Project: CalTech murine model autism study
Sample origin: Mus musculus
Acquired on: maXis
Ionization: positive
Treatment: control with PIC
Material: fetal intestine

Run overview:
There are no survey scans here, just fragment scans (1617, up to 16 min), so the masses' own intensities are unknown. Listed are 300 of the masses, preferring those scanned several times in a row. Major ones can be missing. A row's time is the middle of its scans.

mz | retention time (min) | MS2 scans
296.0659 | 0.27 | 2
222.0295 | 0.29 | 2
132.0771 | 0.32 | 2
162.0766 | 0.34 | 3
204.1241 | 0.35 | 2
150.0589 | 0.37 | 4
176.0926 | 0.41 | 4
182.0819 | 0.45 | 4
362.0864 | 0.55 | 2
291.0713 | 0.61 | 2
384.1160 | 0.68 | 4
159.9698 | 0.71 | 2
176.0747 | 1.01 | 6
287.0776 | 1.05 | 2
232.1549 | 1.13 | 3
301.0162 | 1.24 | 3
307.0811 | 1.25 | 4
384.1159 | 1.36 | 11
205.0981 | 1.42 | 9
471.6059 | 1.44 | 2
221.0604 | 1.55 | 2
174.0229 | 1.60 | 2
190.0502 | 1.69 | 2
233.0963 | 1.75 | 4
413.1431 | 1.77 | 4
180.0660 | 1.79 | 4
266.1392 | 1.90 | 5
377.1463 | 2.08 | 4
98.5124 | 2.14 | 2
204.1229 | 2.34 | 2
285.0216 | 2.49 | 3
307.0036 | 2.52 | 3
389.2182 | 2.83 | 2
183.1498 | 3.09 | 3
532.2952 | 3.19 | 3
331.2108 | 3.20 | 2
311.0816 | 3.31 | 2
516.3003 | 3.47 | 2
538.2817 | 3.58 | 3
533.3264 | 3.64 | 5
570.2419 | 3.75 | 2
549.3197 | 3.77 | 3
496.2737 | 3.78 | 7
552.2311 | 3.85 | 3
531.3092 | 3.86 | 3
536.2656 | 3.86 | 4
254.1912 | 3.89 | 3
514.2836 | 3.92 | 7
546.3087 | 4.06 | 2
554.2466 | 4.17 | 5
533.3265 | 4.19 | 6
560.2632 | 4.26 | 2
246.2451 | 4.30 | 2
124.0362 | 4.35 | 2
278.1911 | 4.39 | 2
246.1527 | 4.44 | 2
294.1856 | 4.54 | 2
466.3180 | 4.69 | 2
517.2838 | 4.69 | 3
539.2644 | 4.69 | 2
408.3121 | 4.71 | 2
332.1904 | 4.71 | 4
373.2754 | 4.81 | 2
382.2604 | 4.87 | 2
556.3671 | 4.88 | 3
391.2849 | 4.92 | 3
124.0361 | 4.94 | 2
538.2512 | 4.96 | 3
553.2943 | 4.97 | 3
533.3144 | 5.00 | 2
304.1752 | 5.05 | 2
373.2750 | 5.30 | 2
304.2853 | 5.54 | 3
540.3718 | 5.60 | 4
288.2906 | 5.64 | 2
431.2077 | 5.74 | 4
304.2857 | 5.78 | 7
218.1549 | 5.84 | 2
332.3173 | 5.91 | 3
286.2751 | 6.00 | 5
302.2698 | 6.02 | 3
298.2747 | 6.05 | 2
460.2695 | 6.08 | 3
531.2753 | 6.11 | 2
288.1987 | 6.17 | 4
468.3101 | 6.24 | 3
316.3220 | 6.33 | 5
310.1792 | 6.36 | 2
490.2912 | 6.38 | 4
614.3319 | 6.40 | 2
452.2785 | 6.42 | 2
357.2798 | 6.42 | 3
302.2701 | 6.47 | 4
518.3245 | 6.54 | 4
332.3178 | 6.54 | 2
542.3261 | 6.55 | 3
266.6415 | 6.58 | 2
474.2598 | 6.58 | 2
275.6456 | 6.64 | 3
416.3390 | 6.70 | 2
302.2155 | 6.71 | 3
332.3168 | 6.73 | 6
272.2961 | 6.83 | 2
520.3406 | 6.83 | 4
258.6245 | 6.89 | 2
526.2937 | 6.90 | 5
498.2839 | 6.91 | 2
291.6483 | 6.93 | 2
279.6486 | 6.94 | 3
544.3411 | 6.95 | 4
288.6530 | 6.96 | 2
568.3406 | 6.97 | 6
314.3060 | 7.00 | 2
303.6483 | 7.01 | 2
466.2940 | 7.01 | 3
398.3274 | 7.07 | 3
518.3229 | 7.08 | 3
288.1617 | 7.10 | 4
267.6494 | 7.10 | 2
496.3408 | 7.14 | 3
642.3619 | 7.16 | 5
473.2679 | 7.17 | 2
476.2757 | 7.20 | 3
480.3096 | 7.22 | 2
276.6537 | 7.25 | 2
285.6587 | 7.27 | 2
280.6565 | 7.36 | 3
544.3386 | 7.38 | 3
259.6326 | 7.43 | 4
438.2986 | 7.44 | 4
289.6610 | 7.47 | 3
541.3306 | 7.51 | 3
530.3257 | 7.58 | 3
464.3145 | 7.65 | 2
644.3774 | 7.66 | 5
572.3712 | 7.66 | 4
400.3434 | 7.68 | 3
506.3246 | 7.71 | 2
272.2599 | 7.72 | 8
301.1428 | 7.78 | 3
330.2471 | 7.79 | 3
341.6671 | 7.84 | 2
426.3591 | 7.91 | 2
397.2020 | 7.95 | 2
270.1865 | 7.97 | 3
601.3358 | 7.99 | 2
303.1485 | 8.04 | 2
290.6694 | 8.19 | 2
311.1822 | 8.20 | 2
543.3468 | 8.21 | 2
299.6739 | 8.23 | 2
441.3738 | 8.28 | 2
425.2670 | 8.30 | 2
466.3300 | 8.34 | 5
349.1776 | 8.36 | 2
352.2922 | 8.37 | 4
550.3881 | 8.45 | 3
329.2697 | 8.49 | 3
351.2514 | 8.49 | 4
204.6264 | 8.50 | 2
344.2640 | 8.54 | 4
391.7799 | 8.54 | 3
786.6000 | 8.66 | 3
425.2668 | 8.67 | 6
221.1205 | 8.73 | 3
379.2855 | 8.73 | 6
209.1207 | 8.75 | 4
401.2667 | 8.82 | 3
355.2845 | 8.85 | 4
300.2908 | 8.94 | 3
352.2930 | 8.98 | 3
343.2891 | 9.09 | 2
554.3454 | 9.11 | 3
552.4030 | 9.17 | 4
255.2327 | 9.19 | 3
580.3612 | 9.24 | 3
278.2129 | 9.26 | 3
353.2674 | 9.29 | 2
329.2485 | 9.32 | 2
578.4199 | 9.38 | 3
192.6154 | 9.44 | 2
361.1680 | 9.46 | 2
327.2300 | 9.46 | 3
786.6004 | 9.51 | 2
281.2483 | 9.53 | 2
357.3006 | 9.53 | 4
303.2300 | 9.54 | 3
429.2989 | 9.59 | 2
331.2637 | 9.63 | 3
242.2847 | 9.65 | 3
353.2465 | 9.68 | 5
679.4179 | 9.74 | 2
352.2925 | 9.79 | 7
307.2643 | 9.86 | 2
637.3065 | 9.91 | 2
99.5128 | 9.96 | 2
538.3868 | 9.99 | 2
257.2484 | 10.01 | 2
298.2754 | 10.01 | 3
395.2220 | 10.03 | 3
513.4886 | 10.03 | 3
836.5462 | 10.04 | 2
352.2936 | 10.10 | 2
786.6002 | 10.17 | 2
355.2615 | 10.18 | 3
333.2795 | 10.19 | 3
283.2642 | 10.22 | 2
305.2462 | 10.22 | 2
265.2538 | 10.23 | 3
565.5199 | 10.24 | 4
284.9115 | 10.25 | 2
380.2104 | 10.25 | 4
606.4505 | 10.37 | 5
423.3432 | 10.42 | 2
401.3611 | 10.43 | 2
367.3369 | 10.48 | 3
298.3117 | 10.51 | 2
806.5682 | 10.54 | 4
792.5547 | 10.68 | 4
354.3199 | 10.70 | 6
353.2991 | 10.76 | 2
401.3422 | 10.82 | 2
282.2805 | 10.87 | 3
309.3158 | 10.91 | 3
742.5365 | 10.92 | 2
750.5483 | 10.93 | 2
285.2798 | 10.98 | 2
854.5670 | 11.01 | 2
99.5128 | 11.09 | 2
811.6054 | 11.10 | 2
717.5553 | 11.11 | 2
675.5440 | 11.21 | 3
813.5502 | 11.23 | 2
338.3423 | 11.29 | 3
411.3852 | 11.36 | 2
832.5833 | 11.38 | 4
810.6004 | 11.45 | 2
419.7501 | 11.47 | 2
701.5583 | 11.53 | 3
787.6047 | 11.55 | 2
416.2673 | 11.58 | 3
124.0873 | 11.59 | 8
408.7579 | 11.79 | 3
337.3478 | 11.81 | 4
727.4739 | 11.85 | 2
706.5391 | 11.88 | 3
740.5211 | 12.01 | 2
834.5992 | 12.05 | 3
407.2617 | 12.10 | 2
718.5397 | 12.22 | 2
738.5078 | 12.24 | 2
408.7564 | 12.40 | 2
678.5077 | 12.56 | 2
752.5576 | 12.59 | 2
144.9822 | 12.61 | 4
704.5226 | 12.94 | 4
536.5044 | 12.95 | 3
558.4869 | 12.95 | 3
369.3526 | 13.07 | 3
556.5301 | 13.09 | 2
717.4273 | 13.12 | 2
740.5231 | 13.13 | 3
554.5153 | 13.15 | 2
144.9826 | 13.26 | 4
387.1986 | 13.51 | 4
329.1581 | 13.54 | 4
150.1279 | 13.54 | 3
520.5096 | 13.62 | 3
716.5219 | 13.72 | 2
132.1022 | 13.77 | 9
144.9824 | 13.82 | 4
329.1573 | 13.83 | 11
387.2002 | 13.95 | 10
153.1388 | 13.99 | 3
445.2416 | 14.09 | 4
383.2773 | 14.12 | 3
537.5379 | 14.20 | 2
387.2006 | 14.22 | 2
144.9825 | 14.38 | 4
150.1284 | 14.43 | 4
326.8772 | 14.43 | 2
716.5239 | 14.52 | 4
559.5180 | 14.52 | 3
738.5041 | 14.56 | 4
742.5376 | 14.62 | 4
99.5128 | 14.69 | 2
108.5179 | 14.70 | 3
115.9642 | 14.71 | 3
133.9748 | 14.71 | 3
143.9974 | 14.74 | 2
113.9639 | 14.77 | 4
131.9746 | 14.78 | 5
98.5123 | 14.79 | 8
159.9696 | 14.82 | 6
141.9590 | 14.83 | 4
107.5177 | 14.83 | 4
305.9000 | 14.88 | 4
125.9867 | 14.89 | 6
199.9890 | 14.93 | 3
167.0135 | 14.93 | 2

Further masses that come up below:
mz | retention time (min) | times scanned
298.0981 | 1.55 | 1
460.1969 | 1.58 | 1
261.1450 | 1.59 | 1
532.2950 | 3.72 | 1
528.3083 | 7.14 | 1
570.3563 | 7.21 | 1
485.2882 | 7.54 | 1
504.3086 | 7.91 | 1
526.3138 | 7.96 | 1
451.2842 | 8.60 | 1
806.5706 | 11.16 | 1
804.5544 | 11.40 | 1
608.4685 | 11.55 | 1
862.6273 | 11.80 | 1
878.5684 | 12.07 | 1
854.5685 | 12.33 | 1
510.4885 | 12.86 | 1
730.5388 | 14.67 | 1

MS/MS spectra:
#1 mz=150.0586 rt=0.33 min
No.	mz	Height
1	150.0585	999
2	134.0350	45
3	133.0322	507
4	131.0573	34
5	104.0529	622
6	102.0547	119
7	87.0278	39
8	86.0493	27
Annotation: [M+H]+ of C5H11NO2S: Methionine, CSCCC(N)C(=O)O. (p = 0.91). Class: Carboxylic acids and derivatives.
Peak assignments: 150.0585 precursor | 133.0322 C5H9O2S+ loss of NH3 | 104.0529 C4H10NS+ loss of CH2O2 | 102.0547 C4H8NO2+ loss of CH4S
Possible structures for C5H11NO2S [M+H]+ (probability): 91% Methionine, CSCCC(N)C(=O)O | 9% not listed

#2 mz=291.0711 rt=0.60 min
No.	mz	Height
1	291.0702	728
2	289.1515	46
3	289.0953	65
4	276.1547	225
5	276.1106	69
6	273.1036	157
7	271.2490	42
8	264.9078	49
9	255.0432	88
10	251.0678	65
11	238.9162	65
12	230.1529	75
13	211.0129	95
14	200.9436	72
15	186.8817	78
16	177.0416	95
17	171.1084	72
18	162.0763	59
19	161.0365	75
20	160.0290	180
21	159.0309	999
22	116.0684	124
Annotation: Likely Inosine, O=c1nc[nH]c2c1ncn2C1OC(CO)C(O)C1O (C10H12N4O5, [M+Na]+). (p = 0.85). Class: Purine nucleosides. Another ion of the same compound would help confirm this.
Peak assignments: 291.0702 precursor | 177.0416 C7H5N4O2+

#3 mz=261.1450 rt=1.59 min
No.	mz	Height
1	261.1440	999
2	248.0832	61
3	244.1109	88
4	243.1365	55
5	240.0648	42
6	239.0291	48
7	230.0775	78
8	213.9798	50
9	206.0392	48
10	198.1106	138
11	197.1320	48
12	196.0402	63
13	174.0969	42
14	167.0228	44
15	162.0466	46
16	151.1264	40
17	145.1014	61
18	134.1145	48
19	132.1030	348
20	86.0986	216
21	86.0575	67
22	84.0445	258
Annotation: [M+H]+ of C11H20N2O5; a weak lead is gamma-Glutamylleucine, CC(C)CC(NC(=O)CCC(N)C(=O)O)C(=O)O or something close to it.

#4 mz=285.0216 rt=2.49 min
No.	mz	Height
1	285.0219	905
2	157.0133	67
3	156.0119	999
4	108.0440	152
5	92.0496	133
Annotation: Neutral formula C10H9ClN4O2S ([M+H]+); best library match Sulfachloropyridazine, SMILES Nc1ccc(S(=O)(=O)Nc2ccc(Cl)nn2)cc1. The isomer Sulfaclozine (Nc1ccc(S(=O)(=O)Nc2cncc(Cl)n2)cc1) fits about as well. (Benzenoids > Benzene and substituted derivatives).
Peak assignments: 285.0219 precursor | 156.0119 C6H6NO2S+ | 108.0440 C6H6NO+ | 92.0496 C6H6N+

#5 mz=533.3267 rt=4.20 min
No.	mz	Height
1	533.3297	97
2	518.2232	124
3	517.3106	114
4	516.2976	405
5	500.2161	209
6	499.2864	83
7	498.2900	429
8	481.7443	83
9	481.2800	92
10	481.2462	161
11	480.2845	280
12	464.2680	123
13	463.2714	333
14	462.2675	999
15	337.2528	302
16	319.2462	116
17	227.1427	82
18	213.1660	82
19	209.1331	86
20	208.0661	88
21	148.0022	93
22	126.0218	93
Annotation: [M+NH4]+ of C26H45NO7S; probably Taurocholic acid, CC(CCC(=O)NCCS(=O)(=O)O)C1CCC2C3C(O)CC4CC(O)CCC4(C)C3CC(O)C12C or a near isomer. (p = 0.83). Class: Steroids and steroid derivatives.
Peak assignments: 533.3297 precursor | 517.3106 C26H47NO7S+• | 499.2864 C25H43N2O6S+ | 498.2900 C26H44NO6S+ loss of H2O + NH3 | 464.2680 C22H42NO7S+ loss of C4H7N | 462.2675 C26H40NO4S+ | 319.2462 C21H35S+ | 227.1427 C16H19O+ | 126.0218 C2H8NO3S+
Possible structures for C26H45NO7S [M+NH4]+ (probability): 21% Taurocholic acid, CC(CCC(=O)NCCS(=O)(=O)O)C1CCC2C3C(O)CC4CC(O)CCC4(C)C3CC(O)C12C | 9% CC(CCC(=O)NCCS(=O)(=O)O)C1CCC2C3(O)CCC4CC(O)CCC4(C)C3CC(O)C12C | 5% CC(CCC(=O)NCCS(=O)(=O)O)C1CCC2C3C(O)CC4CC(O)CCC4(C)C3(O)CCC12C | 5% CC1CC(O)CC2CC(O)C3C(CC(O)C4(C)C(C(C)CCC(=O)NCCS(=O)(=O)O)CCC34)C12 | 4% CC(CCC(=O)NCCS(=O)(=O)O)C1C(O)CC2C3C(O)CC4CC(O)CCC4(C)C3CCC21C | 56% not listed

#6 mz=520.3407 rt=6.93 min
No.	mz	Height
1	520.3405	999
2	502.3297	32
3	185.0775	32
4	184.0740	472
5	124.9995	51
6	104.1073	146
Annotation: Level 3: LPC 18:2 | C26H50NO7P | [M+H]+.
Peak assignments: 520.3405 precursor | 502.3297 C26H49NO6P+ loss of H2O | 184.0740 C5H15NO4P+ | 124.9995 C2H6O4P+ | 104.1073 C5H14NO+

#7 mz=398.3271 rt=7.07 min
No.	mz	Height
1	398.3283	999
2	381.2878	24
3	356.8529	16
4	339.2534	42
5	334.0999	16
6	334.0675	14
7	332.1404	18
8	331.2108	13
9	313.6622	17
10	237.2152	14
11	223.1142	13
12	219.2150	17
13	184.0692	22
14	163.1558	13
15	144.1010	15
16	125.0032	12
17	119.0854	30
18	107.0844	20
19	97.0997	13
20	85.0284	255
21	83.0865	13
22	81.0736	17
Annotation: Lipid: CAR 16:1 (C23H43NO4, [M+H]+).
Peak assignments: 398.3283 precursor | 339.2534 C20H35O4+ loss of C3H9N | 119.0854 C9H11+ | 85.0284 C4H5O2+ | 83.0865 C6H11+

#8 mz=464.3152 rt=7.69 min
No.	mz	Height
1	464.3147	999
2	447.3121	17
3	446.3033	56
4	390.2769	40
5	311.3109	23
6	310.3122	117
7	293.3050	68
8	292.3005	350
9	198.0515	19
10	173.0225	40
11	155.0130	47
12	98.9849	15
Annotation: Tentative: LPE O-18:2 (C23H46NO6P, [M+H]+). Compound class: ether lysophosphatidylethanolamine.
Peak assignments: 464.3147 precursor | 446.3033 C23H45NO5P+ loss of H2O | 390.2769 C20H41NO4P+ loss of C3H6O2 | 310.3122 C20H40NO+ | 292.3005 C20H38N+

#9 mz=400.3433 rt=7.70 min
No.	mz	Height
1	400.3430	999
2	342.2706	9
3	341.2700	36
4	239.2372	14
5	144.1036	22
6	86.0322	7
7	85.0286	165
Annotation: Level 3: CAR 16:0 | C23H45NO4 | [M+H]+.
Peak assignments: 400.3430 precursor | 341.2700 C20H37O4+ loss of C3H9N | 239.2372 C16H31O+ | 85.0286 C4H5O2+

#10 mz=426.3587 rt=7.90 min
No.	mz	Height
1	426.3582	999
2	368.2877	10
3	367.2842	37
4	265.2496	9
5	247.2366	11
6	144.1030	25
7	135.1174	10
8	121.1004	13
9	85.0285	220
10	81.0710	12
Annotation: Fragments are those of a acylcarnitine. Mass fits CAR 18:1, C25H47NO4, as [M+H]+.
Peak assignments: 426.3582 precursor | 367.2842 C22H39O4+ loss of C3H9N | 144.1030 C7H14NO2+ | 135.1174 C10H15+ | 85.0285 C4H5O2+ | 81.0710 C6H9+

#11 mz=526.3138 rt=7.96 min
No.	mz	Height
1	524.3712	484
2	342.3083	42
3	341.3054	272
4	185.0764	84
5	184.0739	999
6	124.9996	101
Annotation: Likely the lipid LPS 18:0 (C24H48NO9P, [M+H]+). (p = 0.90).
Peak assignments: 341.3054 C21H41O3+ | 184.0739 C5H15NO4P+ | 124.9996 C2H6O4P+

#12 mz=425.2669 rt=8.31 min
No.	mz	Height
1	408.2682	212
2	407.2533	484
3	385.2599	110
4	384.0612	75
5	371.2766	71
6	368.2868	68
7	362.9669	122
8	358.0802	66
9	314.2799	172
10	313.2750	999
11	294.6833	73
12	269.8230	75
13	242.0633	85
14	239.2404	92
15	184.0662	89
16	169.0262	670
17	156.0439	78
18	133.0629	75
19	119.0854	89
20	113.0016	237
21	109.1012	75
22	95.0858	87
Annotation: [M+H]+ of C20H41O7P; probably CCCCCCCCCCCCCCCC(=O)OCC(O)COP(=O)(O)OC or a near isomer. (p = 0.70). Class: Glycerophospholipids.
Peak assignments: 313.2750 C19H37O3+ | 169.0262 C4H10O5P+ | 119.0854 C9H11+ | 109.1012 C8H13+ | 95.0858 C7H11+

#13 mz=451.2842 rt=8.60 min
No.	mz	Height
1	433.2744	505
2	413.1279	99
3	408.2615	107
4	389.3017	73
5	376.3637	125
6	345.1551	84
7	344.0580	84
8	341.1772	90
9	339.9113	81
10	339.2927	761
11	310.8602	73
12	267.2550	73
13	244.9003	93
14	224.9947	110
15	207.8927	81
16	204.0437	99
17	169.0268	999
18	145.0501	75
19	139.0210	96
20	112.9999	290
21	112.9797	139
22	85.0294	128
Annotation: [M+H]+ of C22H43O7P; a weak lead is CCCCCCCCC=CCCCCCCCC(=O)OCC(O)COP(=O)(O)OC or something close to it. This scan alone may not settle the call. (p = 0.54).
Peak assignments: 433.2744 C22H42O6P+ loss of H2O | 169.0268 C4H10O5P+ | 145.0501 C6H9O4+ | 112.9999 CH6O4P+ | 85.0294 C4H5O2+

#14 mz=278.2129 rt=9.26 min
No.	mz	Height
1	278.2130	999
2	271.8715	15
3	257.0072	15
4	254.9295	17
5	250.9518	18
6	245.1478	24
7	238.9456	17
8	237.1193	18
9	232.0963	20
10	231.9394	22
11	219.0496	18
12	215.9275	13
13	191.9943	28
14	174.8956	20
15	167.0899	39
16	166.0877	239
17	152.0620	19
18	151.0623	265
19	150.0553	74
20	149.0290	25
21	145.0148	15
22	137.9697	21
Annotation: [M+H]+ of C17H27NO2; a weak lead is 2-Ethylhexyl 4-(dimethylamino)benzoate, CCCCC(CC)COC(=O)c1ccc(N(C)C)cc1 or something close to it. (p = 0.60). Class: Benzene and substituted derivatives. This scan alone may not settle the call.
Peak assignments: 278.2130 precursor | 166.0877 C9H12NO2+ | 151.0623 C8H9NO2+• | 150.0553 C8H8NO2+
Possible structures for C17H27NO2 [M+H]+ (probability): 39% 2-Ethylhexyl 4-(dimethylamino)benzoate, CCCCC(CC)COC(=O)c1ccc(N(C)C)cc1 | 11% Terbucarb, CNC(=O)Oc1c(C(C)(C)C)cc(C)cc1C(C)(C)C | 50% not listed

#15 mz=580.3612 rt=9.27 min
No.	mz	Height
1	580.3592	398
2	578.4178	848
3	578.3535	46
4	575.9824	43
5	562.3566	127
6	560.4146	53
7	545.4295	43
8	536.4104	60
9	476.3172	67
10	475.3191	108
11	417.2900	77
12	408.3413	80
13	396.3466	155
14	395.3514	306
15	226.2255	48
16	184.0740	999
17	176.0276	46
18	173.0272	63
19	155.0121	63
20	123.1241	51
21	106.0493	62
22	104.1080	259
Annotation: Likely the lipid LPS 22:1 (C28H54NO9P, [M+H]+). (p = 0.86).
Peak assignments: 580.3592 precursor | 475.3191 C25H48O6P+ | 396.3466 C24H46NO3+ | 395.3514 C25H47O3+ | 184.0740 C5H15NO4P+ | 106.0493 C3H8NO3+ | 104.1080 C5H14NO+

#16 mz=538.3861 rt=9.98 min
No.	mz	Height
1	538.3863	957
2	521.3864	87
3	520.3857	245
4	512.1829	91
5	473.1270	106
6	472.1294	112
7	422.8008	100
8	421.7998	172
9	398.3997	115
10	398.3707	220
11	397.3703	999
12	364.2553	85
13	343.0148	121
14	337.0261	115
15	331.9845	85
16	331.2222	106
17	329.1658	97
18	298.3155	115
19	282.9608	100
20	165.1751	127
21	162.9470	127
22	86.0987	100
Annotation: Fragments are those of a lysophosphatidylethanolamine. Mass fits LPE 22:0, C27H56NO7P, as [M+H]+.
Peak assignments: 538.3863 precursor | 398.3997 C25H52NO2+ | 397.3703 C25H49O3+

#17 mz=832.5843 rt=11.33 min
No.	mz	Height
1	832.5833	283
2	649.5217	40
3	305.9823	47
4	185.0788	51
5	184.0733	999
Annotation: PC 40:7, C48H82NO8P, [M+H]+; phosphatidylcholine by its class-specific fragments.
Peak assignments: 832.5833 precursor | 649.5217 C43H69O4+ | 184.0733 C5H15NO4P+

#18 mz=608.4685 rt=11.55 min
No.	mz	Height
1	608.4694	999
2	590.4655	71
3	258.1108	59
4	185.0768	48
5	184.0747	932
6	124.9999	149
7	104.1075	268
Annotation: Lipid: LPC 24:0 (C32H66NO7P, [M+H]+).
Peak assignments: 608.4694 precursor | 258.1108 C8H21NO6P+ | 184.0747 C5H15NO4P+ | 124.9999 C2H6O4P+ | 104.1075 C5H14NO+

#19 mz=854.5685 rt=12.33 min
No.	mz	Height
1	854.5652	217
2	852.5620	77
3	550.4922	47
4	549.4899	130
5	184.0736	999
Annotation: Fragments are those of a phosphatidylcholine. Mass fits PC 42:10, C50H80NO8P, as [M+H]+.
Peak assignments: 854.5652 precursor | 549.4899 C35H65O4+ | 184.0736 C5H15NO4P+

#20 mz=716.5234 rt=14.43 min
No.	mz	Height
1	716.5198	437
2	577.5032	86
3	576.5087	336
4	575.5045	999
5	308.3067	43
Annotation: Lipid: PE 34:2 (C39H74NO8P, [M+H]+). Only the total of carbons and double bonds is known.
Peak assignments: 716.5198 precursor | 575.5045 C37H67O4+

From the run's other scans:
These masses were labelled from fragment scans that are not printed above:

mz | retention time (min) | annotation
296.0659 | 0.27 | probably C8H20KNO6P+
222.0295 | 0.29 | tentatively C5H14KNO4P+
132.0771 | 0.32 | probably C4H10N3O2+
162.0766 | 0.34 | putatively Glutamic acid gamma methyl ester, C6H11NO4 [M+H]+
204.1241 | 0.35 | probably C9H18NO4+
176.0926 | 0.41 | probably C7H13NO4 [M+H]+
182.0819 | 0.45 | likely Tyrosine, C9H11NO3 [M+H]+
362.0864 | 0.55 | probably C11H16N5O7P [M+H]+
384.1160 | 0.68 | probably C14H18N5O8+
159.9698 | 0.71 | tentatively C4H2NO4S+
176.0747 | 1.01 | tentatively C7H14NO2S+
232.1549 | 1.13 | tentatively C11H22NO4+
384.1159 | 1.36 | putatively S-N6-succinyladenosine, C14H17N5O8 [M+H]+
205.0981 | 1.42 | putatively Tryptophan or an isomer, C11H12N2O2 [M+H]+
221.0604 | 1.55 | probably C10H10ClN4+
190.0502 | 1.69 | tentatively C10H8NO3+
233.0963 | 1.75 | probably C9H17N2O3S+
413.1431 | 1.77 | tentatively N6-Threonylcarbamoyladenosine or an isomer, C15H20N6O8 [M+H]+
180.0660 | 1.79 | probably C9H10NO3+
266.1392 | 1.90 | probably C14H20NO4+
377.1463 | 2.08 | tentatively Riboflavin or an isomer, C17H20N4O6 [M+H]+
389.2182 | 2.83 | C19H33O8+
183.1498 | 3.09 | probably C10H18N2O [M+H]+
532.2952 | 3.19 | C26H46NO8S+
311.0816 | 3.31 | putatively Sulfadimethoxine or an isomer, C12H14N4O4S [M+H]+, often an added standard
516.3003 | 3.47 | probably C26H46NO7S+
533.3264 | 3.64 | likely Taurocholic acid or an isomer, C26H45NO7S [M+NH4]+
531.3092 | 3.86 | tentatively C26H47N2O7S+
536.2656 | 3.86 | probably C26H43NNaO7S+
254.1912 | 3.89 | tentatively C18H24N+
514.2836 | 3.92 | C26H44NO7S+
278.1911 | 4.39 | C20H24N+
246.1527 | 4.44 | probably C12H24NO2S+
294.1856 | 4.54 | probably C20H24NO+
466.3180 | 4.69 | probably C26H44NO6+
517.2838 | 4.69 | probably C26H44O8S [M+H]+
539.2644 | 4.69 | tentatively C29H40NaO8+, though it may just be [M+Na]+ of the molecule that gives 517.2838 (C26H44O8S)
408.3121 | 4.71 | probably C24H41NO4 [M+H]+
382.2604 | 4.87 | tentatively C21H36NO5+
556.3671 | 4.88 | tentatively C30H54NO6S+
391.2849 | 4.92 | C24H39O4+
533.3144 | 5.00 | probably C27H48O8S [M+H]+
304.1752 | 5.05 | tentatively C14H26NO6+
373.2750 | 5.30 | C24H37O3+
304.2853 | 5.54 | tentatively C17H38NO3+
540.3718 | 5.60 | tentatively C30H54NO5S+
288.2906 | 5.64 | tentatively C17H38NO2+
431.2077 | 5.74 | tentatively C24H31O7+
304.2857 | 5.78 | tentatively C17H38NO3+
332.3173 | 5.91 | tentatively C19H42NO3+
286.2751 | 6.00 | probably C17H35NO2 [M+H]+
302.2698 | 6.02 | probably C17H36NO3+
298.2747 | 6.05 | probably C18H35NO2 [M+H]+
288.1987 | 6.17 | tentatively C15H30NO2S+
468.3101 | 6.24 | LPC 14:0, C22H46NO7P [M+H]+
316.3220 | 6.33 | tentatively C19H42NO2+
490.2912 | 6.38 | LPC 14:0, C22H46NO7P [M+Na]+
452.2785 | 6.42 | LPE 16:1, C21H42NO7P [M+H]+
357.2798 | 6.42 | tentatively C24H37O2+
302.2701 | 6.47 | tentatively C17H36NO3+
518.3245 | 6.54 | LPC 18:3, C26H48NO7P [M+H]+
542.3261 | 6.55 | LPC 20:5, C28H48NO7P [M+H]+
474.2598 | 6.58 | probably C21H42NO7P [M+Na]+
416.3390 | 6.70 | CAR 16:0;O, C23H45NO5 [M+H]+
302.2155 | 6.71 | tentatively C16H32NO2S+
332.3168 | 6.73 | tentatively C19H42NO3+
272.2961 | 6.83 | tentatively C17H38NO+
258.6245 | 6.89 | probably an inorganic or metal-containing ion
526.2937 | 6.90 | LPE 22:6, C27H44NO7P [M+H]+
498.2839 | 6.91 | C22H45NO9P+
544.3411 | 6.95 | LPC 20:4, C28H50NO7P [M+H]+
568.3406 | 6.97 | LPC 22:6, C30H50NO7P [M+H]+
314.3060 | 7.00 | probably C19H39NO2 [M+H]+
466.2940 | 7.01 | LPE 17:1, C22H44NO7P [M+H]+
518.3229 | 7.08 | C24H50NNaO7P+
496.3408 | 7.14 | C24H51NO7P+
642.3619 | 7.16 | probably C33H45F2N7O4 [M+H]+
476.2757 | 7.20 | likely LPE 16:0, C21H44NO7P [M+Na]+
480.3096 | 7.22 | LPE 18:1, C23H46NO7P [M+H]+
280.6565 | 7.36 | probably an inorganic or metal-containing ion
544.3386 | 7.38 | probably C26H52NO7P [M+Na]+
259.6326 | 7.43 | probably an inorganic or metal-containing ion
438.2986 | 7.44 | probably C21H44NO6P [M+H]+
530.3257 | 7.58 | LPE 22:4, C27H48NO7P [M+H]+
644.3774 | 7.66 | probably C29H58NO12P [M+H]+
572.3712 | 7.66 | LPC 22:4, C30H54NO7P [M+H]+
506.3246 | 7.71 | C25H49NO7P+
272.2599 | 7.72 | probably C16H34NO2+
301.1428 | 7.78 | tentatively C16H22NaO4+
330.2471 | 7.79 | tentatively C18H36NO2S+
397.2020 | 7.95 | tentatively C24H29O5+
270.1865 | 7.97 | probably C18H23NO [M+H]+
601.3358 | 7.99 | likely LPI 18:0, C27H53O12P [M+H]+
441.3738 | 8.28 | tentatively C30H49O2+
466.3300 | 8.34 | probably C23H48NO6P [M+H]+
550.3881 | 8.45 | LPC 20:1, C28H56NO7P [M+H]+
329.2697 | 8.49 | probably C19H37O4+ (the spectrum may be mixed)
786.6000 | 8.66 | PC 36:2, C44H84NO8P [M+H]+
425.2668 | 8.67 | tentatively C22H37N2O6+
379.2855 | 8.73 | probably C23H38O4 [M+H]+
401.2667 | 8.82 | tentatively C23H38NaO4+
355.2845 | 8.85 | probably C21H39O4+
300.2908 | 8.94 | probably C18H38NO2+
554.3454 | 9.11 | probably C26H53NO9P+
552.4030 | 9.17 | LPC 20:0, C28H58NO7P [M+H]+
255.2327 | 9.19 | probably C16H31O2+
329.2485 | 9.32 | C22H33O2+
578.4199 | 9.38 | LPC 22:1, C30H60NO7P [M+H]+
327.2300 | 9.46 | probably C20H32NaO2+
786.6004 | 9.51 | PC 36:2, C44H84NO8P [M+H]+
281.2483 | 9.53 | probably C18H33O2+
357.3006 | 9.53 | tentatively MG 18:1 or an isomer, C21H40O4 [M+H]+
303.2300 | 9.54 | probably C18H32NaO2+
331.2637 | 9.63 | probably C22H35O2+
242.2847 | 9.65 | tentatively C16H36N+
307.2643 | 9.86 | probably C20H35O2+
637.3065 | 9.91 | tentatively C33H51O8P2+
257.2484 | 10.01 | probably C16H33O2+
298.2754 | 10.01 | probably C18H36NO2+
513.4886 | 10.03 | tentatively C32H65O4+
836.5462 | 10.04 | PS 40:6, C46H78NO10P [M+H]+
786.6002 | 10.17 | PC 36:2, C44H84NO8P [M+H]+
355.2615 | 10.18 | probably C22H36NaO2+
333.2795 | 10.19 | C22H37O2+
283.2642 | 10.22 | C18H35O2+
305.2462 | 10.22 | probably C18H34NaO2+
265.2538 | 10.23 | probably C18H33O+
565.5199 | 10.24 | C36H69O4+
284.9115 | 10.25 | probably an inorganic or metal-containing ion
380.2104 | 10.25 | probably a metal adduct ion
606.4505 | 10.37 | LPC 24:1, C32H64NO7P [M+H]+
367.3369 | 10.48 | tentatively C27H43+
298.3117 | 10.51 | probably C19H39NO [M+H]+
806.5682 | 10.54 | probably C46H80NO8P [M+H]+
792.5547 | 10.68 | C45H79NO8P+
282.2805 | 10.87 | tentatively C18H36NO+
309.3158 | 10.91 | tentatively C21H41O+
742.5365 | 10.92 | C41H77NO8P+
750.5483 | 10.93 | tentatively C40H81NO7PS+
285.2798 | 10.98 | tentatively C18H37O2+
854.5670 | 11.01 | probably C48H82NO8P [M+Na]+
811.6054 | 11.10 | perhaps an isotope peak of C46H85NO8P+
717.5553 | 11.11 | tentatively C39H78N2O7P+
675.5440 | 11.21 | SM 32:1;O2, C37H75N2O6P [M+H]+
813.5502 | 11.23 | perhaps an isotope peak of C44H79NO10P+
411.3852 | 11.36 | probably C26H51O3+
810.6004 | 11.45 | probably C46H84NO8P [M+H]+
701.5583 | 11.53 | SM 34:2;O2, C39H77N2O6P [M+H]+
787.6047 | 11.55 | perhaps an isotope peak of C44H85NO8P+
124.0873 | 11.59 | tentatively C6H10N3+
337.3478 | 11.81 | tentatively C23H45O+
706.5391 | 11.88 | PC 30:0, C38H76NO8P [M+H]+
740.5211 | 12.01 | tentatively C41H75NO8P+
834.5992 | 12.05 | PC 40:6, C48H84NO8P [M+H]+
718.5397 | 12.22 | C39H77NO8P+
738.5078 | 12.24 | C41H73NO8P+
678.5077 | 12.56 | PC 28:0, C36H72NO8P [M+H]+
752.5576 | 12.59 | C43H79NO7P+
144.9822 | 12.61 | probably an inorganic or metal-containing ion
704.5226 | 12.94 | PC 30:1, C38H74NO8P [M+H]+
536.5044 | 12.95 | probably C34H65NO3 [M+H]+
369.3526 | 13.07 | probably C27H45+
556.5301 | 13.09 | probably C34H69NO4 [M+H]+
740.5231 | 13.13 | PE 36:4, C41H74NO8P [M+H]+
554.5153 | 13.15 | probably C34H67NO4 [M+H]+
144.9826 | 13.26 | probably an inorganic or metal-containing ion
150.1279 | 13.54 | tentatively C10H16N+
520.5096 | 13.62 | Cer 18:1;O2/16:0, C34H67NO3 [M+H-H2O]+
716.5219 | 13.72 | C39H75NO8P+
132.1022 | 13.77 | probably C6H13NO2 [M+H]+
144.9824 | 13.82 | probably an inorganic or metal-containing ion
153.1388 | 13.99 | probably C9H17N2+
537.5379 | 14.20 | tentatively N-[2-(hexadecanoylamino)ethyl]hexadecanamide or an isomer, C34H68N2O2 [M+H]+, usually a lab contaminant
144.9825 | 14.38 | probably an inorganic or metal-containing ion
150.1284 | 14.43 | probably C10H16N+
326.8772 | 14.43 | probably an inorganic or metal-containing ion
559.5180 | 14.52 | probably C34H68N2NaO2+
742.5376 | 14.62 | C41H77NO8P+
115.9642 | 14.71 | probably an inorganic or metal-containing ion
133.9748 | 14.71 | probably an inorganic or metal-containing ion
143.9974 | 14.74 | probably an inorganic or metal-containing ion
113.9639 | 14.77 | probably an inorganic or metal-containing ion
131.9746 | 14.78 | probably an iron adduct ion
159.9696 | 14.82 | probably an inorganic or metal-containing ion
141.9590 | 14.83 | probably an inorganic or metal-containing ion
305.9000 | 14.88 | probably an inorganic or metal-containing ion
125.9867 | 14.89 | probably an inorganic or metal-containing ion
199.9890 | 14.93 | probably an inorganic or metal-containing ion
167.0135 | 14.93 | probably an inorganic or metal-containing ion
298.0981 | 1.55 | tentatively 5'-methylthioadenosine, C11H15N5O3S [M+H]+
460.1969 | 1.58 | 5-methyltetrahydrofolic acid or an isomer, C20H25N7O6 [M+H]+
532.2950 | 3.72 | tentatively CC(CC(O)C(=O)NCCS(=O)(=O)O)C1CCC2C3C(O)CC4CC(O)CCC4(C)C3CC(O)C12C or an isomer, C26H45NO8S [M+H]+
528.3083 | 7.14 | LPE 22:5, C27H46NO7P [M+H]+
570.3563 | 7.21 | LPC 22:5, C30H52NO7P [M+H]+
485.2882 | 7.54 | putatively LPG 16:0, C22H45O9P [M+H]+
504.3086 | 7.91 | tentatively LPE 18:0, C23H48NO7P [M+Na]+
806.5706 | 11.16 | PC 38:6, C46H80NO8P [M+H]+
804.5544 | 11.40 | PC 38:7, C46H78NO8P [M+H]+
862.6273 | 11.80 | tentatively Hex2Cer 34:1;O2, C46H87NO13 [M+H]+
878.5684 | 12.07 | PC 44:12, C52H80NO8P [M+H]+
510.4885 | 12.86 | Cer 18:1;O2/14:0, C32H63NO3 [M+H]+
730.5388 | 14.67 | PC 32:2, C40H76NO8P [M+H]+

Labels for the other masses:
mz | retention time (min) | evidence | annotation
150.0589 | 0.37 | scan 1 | Methionine, C5H11NO2S [M+H]+
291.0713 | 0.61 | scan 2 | likely Inosine, C10H12N4O5 [M+Na]+
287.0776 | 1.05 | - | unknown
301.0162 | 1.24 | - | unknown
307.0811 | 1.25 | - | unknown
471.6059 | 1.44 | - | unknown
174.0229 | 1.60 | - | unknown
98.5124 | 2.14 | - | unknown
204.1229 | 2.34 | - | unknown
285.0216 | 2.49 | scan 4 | putatively Sulfachloropyridazine or an isomer, C10H9ClN4O2S [M+H]+, often an added standard
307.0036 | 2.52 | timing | probably [M+Na]+ of the molecule that gives 285.0216 (putatively Sulfachloropyridazine or an isomer), often an added standard
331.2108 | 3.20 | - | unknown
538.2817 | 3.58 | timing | probably [M+Na]+ of the molecule that gives 533.3264 (likely Taurocholic acid or an isomer)
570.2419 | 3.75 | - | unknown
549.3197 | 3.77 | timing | probably [M+NH4]+ of the molecule that gives 532.2950 (C26H45NO8S)
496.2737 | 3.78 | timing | probably [M+H-2H2O]+ of the molecule that gives 532.2950 (C26H45NO8S)
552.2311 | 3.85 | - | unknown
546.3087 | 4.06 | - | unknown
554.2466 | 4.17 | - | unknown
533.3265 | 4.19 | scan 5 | likely Taurocholic acid or an isomer, C26H45NO7S [M+NH4]+
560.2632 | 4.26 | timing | probably [M+2Na-H]+ of the molecule that gives 533.3265 (likely Taurocholic acid or an isomer)
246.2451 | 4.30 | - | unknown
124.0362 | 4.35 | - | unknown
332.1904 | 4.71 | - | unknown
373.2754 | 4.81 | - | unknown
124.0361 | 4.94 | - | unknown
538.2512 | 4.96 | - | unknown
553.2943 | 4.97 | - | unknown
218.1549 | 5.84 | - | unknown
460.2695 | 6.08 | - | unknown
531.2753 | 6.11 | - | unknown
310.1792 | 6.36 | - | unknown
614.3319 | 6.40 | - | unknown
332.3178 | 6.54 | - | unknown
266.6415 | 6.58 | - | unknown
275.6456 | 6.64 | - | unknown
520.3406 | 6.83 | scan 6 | LPC 18:2, C26H50NO7P [M+H]+
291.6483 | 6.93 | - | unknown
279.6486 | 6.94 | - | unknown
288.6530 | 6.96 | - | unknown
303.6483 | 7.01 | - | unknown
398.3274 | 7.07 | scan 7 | CAR 16:1, C23H43NO4 [M+H]+
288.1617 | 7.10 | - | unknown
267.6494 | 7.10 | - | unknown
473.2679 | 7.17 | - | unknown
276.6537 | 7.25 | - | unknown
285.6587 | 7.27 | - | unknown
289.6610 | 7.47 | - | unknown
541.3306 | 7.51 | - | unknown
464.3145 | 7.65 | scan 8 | tentatively LPE O-18:2 or an isomer, C23H46NO6P [M+H]+
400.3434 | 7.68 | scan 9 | CAR 16:0, C23H45NO4 [M+H]+
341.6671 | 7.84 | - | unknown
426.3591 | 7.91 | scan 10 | CAR 18:1, C25H47NO4 [M+H]+
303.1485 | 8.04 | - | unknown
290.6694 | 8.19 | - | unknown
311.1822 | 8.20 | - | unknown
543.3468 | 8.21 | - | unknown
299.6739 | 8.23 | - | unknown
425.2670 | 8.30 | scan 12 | likely CCCCCCCCCCCCCCCC(=O)OCC(O)COP(=O)(O)OC or an isomer, C20H41O7P [M+H]+
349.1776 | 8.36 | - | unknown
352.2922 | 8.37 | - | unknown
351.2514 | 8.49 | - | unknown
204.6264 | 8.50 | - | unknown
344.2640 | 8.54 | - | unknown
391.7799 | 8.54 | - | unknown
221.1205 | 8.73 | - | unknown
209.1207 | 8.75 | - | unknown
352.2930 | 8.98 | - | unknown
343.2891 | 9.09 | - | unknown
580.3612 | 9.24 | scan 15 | likely LPS 22:1, C28H54NO9P [M+H]+
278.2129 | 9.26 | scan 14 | tentatively 2-Ethylhexyl 4-(dimethylamino)benzoate or an isomer, C17H27NO2 [M+H]+
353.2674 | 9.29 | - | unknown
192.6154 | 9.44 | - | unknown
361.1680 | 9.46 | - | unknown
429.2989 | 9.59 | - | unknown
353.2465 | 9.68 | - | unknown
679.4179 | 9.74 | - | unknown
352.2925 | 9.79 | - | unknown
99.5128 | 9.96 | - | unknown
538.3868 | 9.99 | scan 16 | LPE 22:0, C27H56NO7P [M+H]+
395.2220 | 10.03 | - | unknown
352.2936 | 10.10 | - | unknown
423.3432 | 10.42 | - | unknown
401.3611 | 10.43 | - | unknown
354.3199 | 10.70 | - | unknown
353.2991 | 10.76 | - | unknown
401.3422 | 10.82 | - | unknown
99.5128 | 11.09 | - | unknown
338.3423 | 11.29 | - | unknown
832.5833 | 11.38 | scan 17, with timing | PC 40:7, C48H82NO8P [M+H]+, though it may just be [M+Na]+ of the molecule that gives 810.6004 (C46H84NO8P)
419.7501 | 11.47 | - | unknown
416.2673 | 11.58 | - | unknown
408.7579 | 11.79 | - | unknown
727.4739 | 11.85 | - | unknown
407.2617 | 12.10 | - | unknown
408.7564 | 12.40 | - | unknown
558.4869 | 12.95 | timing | probably [M+Na]+ of the molecule that gives 536.5044 (C34H65NO3)
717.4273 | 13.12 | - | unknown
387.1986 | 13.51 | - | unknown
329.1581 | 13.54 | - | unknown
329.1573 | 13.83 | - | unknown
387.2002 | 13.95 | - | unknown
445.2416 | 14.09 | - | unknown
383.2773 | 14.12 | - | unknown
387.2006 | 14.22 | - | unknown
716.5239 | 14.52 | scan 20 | PE 34:2, C39H74NO8P [M+H]+
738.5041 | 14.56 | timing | probably [M+Na]+ of the molecule that gives 716.5239 (PE 34:2)
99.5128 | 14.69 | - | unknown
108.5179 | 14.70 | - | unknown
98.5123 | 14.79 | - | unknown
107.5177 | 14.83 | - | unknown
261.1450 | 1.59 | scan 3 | tentatively gamma-Glutamylleucine or an isomer, C11H20N2O5 [M+H]+
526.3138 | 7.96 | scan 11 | likely LPS 18:0, C24H48NO9P [M+H]+
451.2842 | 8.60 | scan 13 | tentatively CCCCCCCCC=CCCCCCCCC(=O)OCC(O)COP(=O)(O)OC or an isomer, C22H43O7P [M+H]+
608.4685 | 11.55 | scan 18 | LPC 24:0, C32H66NO7P [M+H]+
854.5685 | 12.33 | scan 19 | PC 42:10, C50H80NO8P [M+H]+

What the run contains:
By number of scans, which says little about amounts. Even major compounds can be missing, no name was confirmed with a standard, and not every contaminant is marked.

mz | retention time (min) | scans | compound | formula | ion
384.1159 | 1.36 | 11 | putatively S-N6-succinyladenosine | C14H17N5O8 | [M+H]+
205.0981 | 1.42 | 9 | putatively Tryptophan or an isomer | C11H12N2O2 | [M+H]+
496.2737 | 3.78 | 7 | tentatively CC(CC(O)C(=O)NCCS(=O)(=O)O)C1CCC2C3C(O)CC4CC(O)CCC4(C)C3CC(O)C12C or an isomer | C26H45NO8S | probably [M+H-2H2O]+
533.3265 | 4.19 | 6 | likely Taurocholic acid or an isomer | C26H45NO7S | [M+NH4]+
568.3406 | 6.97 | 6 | LPC 22:6 | C30H50NO7P | [M+H]+
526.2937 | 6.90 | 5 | LPE 22:6 | C27H44NO7P | [M+H]+
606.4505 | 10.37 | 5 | LPC 24:1 | C32H64NO7P | [M+H]+
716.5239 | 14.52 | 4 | PE 34:2 | C39H74NO8P | [M+H]+
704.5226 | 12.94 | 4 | PC 30:1 | C38H74NO8P | [M+H]+
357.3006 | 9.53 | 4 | tentatively MG 18:1 or an isomer | C21H40O4 | [M+H]+
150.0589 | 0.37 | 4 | Methionine | C5H11NO2S | [M+H]+
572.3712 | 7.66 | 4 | LPC 22:4 | C30H54NO7P | [M+H]+
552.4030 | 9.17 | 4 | LPC 20:0 | C28H58NO7P | [M+H]+
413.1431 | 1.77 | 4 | tentatively N6-Threonylcarbamoyladenosine or an isomer | C15H20N6O8 | [M+H]+
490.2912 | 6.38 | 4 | LPC 14:0 | C22H46NO7P | [M+Na]+
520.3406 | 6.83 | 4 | LPC 18:2 | C26H50NO7P | [M+H]+
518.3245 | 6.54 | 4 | LPC 18:3 | C26H48NO7P | [M+H]+
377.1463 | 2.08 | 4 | tentatively Riboflavin or an isomer | C17H20N4O6 | [M+H]+
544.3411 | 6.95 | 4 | LPC 20:4 | C28H50NO7P | [M+H]+
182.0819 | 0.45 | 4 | likely Tyrosine | C9H11NO3 | [M+H]+
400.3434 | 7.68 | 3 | CAR 16:0 | C23H45NO4 | [M+H]+
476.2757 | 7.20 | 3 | likely LPE 16:0 | C21H44NO7P | [M+Na]+
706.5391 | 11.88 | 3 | PC 30:0 | C38H76NO8P | [M+H]+
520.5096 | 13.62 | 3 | Cer 18:1;O2/16:0 | C34H67NO3 | [M+H-H2O]+
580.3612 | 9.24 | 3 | likely LPS 22:1 | C28H54NO9P | [M+H]+
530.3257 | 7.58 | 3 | LPE 22:4 | C27H48NO7P | [M+H]+
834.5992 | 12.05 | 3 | PC 40:6 | C48H84NO8P | [M+H]+
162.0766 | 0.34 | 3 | putatively Glutamic acid gamma methyl ester | C6H11NO4 | [M+H]+
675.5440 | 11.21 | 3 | SM 32:1;O2 | C37H75N2O6P | [M+H]+
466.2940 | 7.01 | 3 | LPE 17:1 | C22H44NO7P | [M+H]+
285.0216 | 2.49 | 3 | putatively Sulfachloropyridazine or an isomer, often an added standard | C10H9ClN4O2S | [M+H]+
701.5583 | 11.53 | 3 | SM 34:2;O2 | C39H77N2O6P | [M+H]+
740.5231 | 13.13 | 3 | PE 36:4 | C41H74NO8P | [M+H]+
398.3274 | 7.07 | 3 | CAR 16:1 | C23H43NO4 | [M+H]+
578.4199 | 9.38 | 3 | LPC 22:1 | C30H60NO7P | [M+H]+
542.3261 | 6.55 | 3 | LPC 20:5 | C28H48NO7P | [M+H]+
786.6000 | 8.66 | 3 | PC 36:2 | C44H84NO8P | [M+H]+
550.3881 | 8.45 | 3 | LPC 20:1 | C28H56NO7P | [M+H]+
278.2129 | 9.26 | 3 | tentatively 2-Ethylhexyl 4-(dimethylamino)benzoate or an isomer | C17H27NO2 | [M+H]+
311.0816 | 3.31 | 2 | putatively Sulfadimethoxine or an isomer, often an added standard | C12H14N4O4S | [M+H]+
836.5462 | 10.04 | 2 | PS 40:6 | C46H78NO10P | [M+H]+
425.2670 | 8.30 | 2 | likely CCCCCCCCCCCCCCCC(=O)OCC(O)COP(=O)(O)OC or an isomer | C20H41O7P | [M+H]+
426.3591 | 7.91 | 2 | CAR 18:1 | C25H47NO4 | [M+H]+
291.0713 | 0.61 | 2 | likely Inosine | C10H12N4O5 | [M+Na]+
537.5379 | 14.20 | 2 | tentatively N-[2-(hexadecanoylamino)ethyl]hexadecanamide or an isomer, usually a lab contaminant | C34H68N2O2 | [M+H]+
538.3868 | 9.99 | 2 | LPE 22:0 | C27H56NO7P | [M+H]+
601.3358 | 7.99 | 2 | likely LPI 18:0 | C27H53O12P | [M+H]+
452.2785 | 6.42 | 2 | LPE 16:1 | C21H42NO7P | [M+H]+
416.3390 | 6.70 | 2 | CAR 16:0;O | C23H45NO5 | [M+H]+
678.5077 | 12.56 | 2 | PC 28:0 | C36H72NO8P | [M+H]+
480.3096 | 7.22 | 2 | LPE 18:1 | C23H46NO7P | [M+H]+
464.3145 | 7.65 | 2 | tentatively LPE O-18:2 or an isomer | C23H46NO6P | [M+H]+
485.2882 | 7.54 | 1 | putatively LPG 16:0 | C22H45O9P | [M+H]+
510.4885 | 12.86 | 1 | Cer 18:1;O2/14:0 | C32H63NO3 | [M+H]+
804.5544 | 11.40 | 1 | PC 38:7 | C46H78NO8P | [M+H]+
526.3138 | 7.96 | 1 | likely LPS 18:0 | C24H48NO9P | [M+H]+
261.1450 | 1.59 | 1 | tentatively gamma-Glutamylleucine or an isomer | C11H20N2O5 | [M+H]+
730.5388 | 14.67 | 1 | PC 32:2 | C40H76NO8P | [M+H]+
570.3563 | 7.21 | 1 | LPC 22:5 | C30H52NO7P | [M+H]+
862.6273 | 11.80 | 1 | tentatively Hex2Cer 34:1;O2 | C46H87NO13 | [M+H]+
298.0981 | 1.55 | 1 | tentatively 5'-methylthioadenosine | C11H15N5O3S | [M+H]+
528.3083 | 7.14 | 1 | LPE 22:5 | C27H46NO7P | [M+H]+
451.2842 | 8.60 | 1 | tentatively CCCCCCCCC=CCCCCCCCC(=O)OCC(O)COP(=O)(O)OC or an isomer | C22H43O7P | [M+H]+
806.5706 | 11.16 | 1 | PC 38:6 | C46H80NO8P | [M+H]+
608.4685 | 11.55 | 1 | LPC 24:0 | C32H66NO7P | [M+H]+
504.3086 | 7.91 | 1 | tentatively LPE 18:0 | C23H48NO7P | [M+Na]+
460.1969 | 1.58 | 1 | 5-methyltetrahydrofolic acid or an isomer | C20H25N7O6 | [M+H]+
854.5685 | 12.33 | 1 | PC 42:10 | C50H80NO8P | [M+H]+
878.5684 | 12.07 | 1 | PC 44:12 | C52H80NO8P | [M+H]+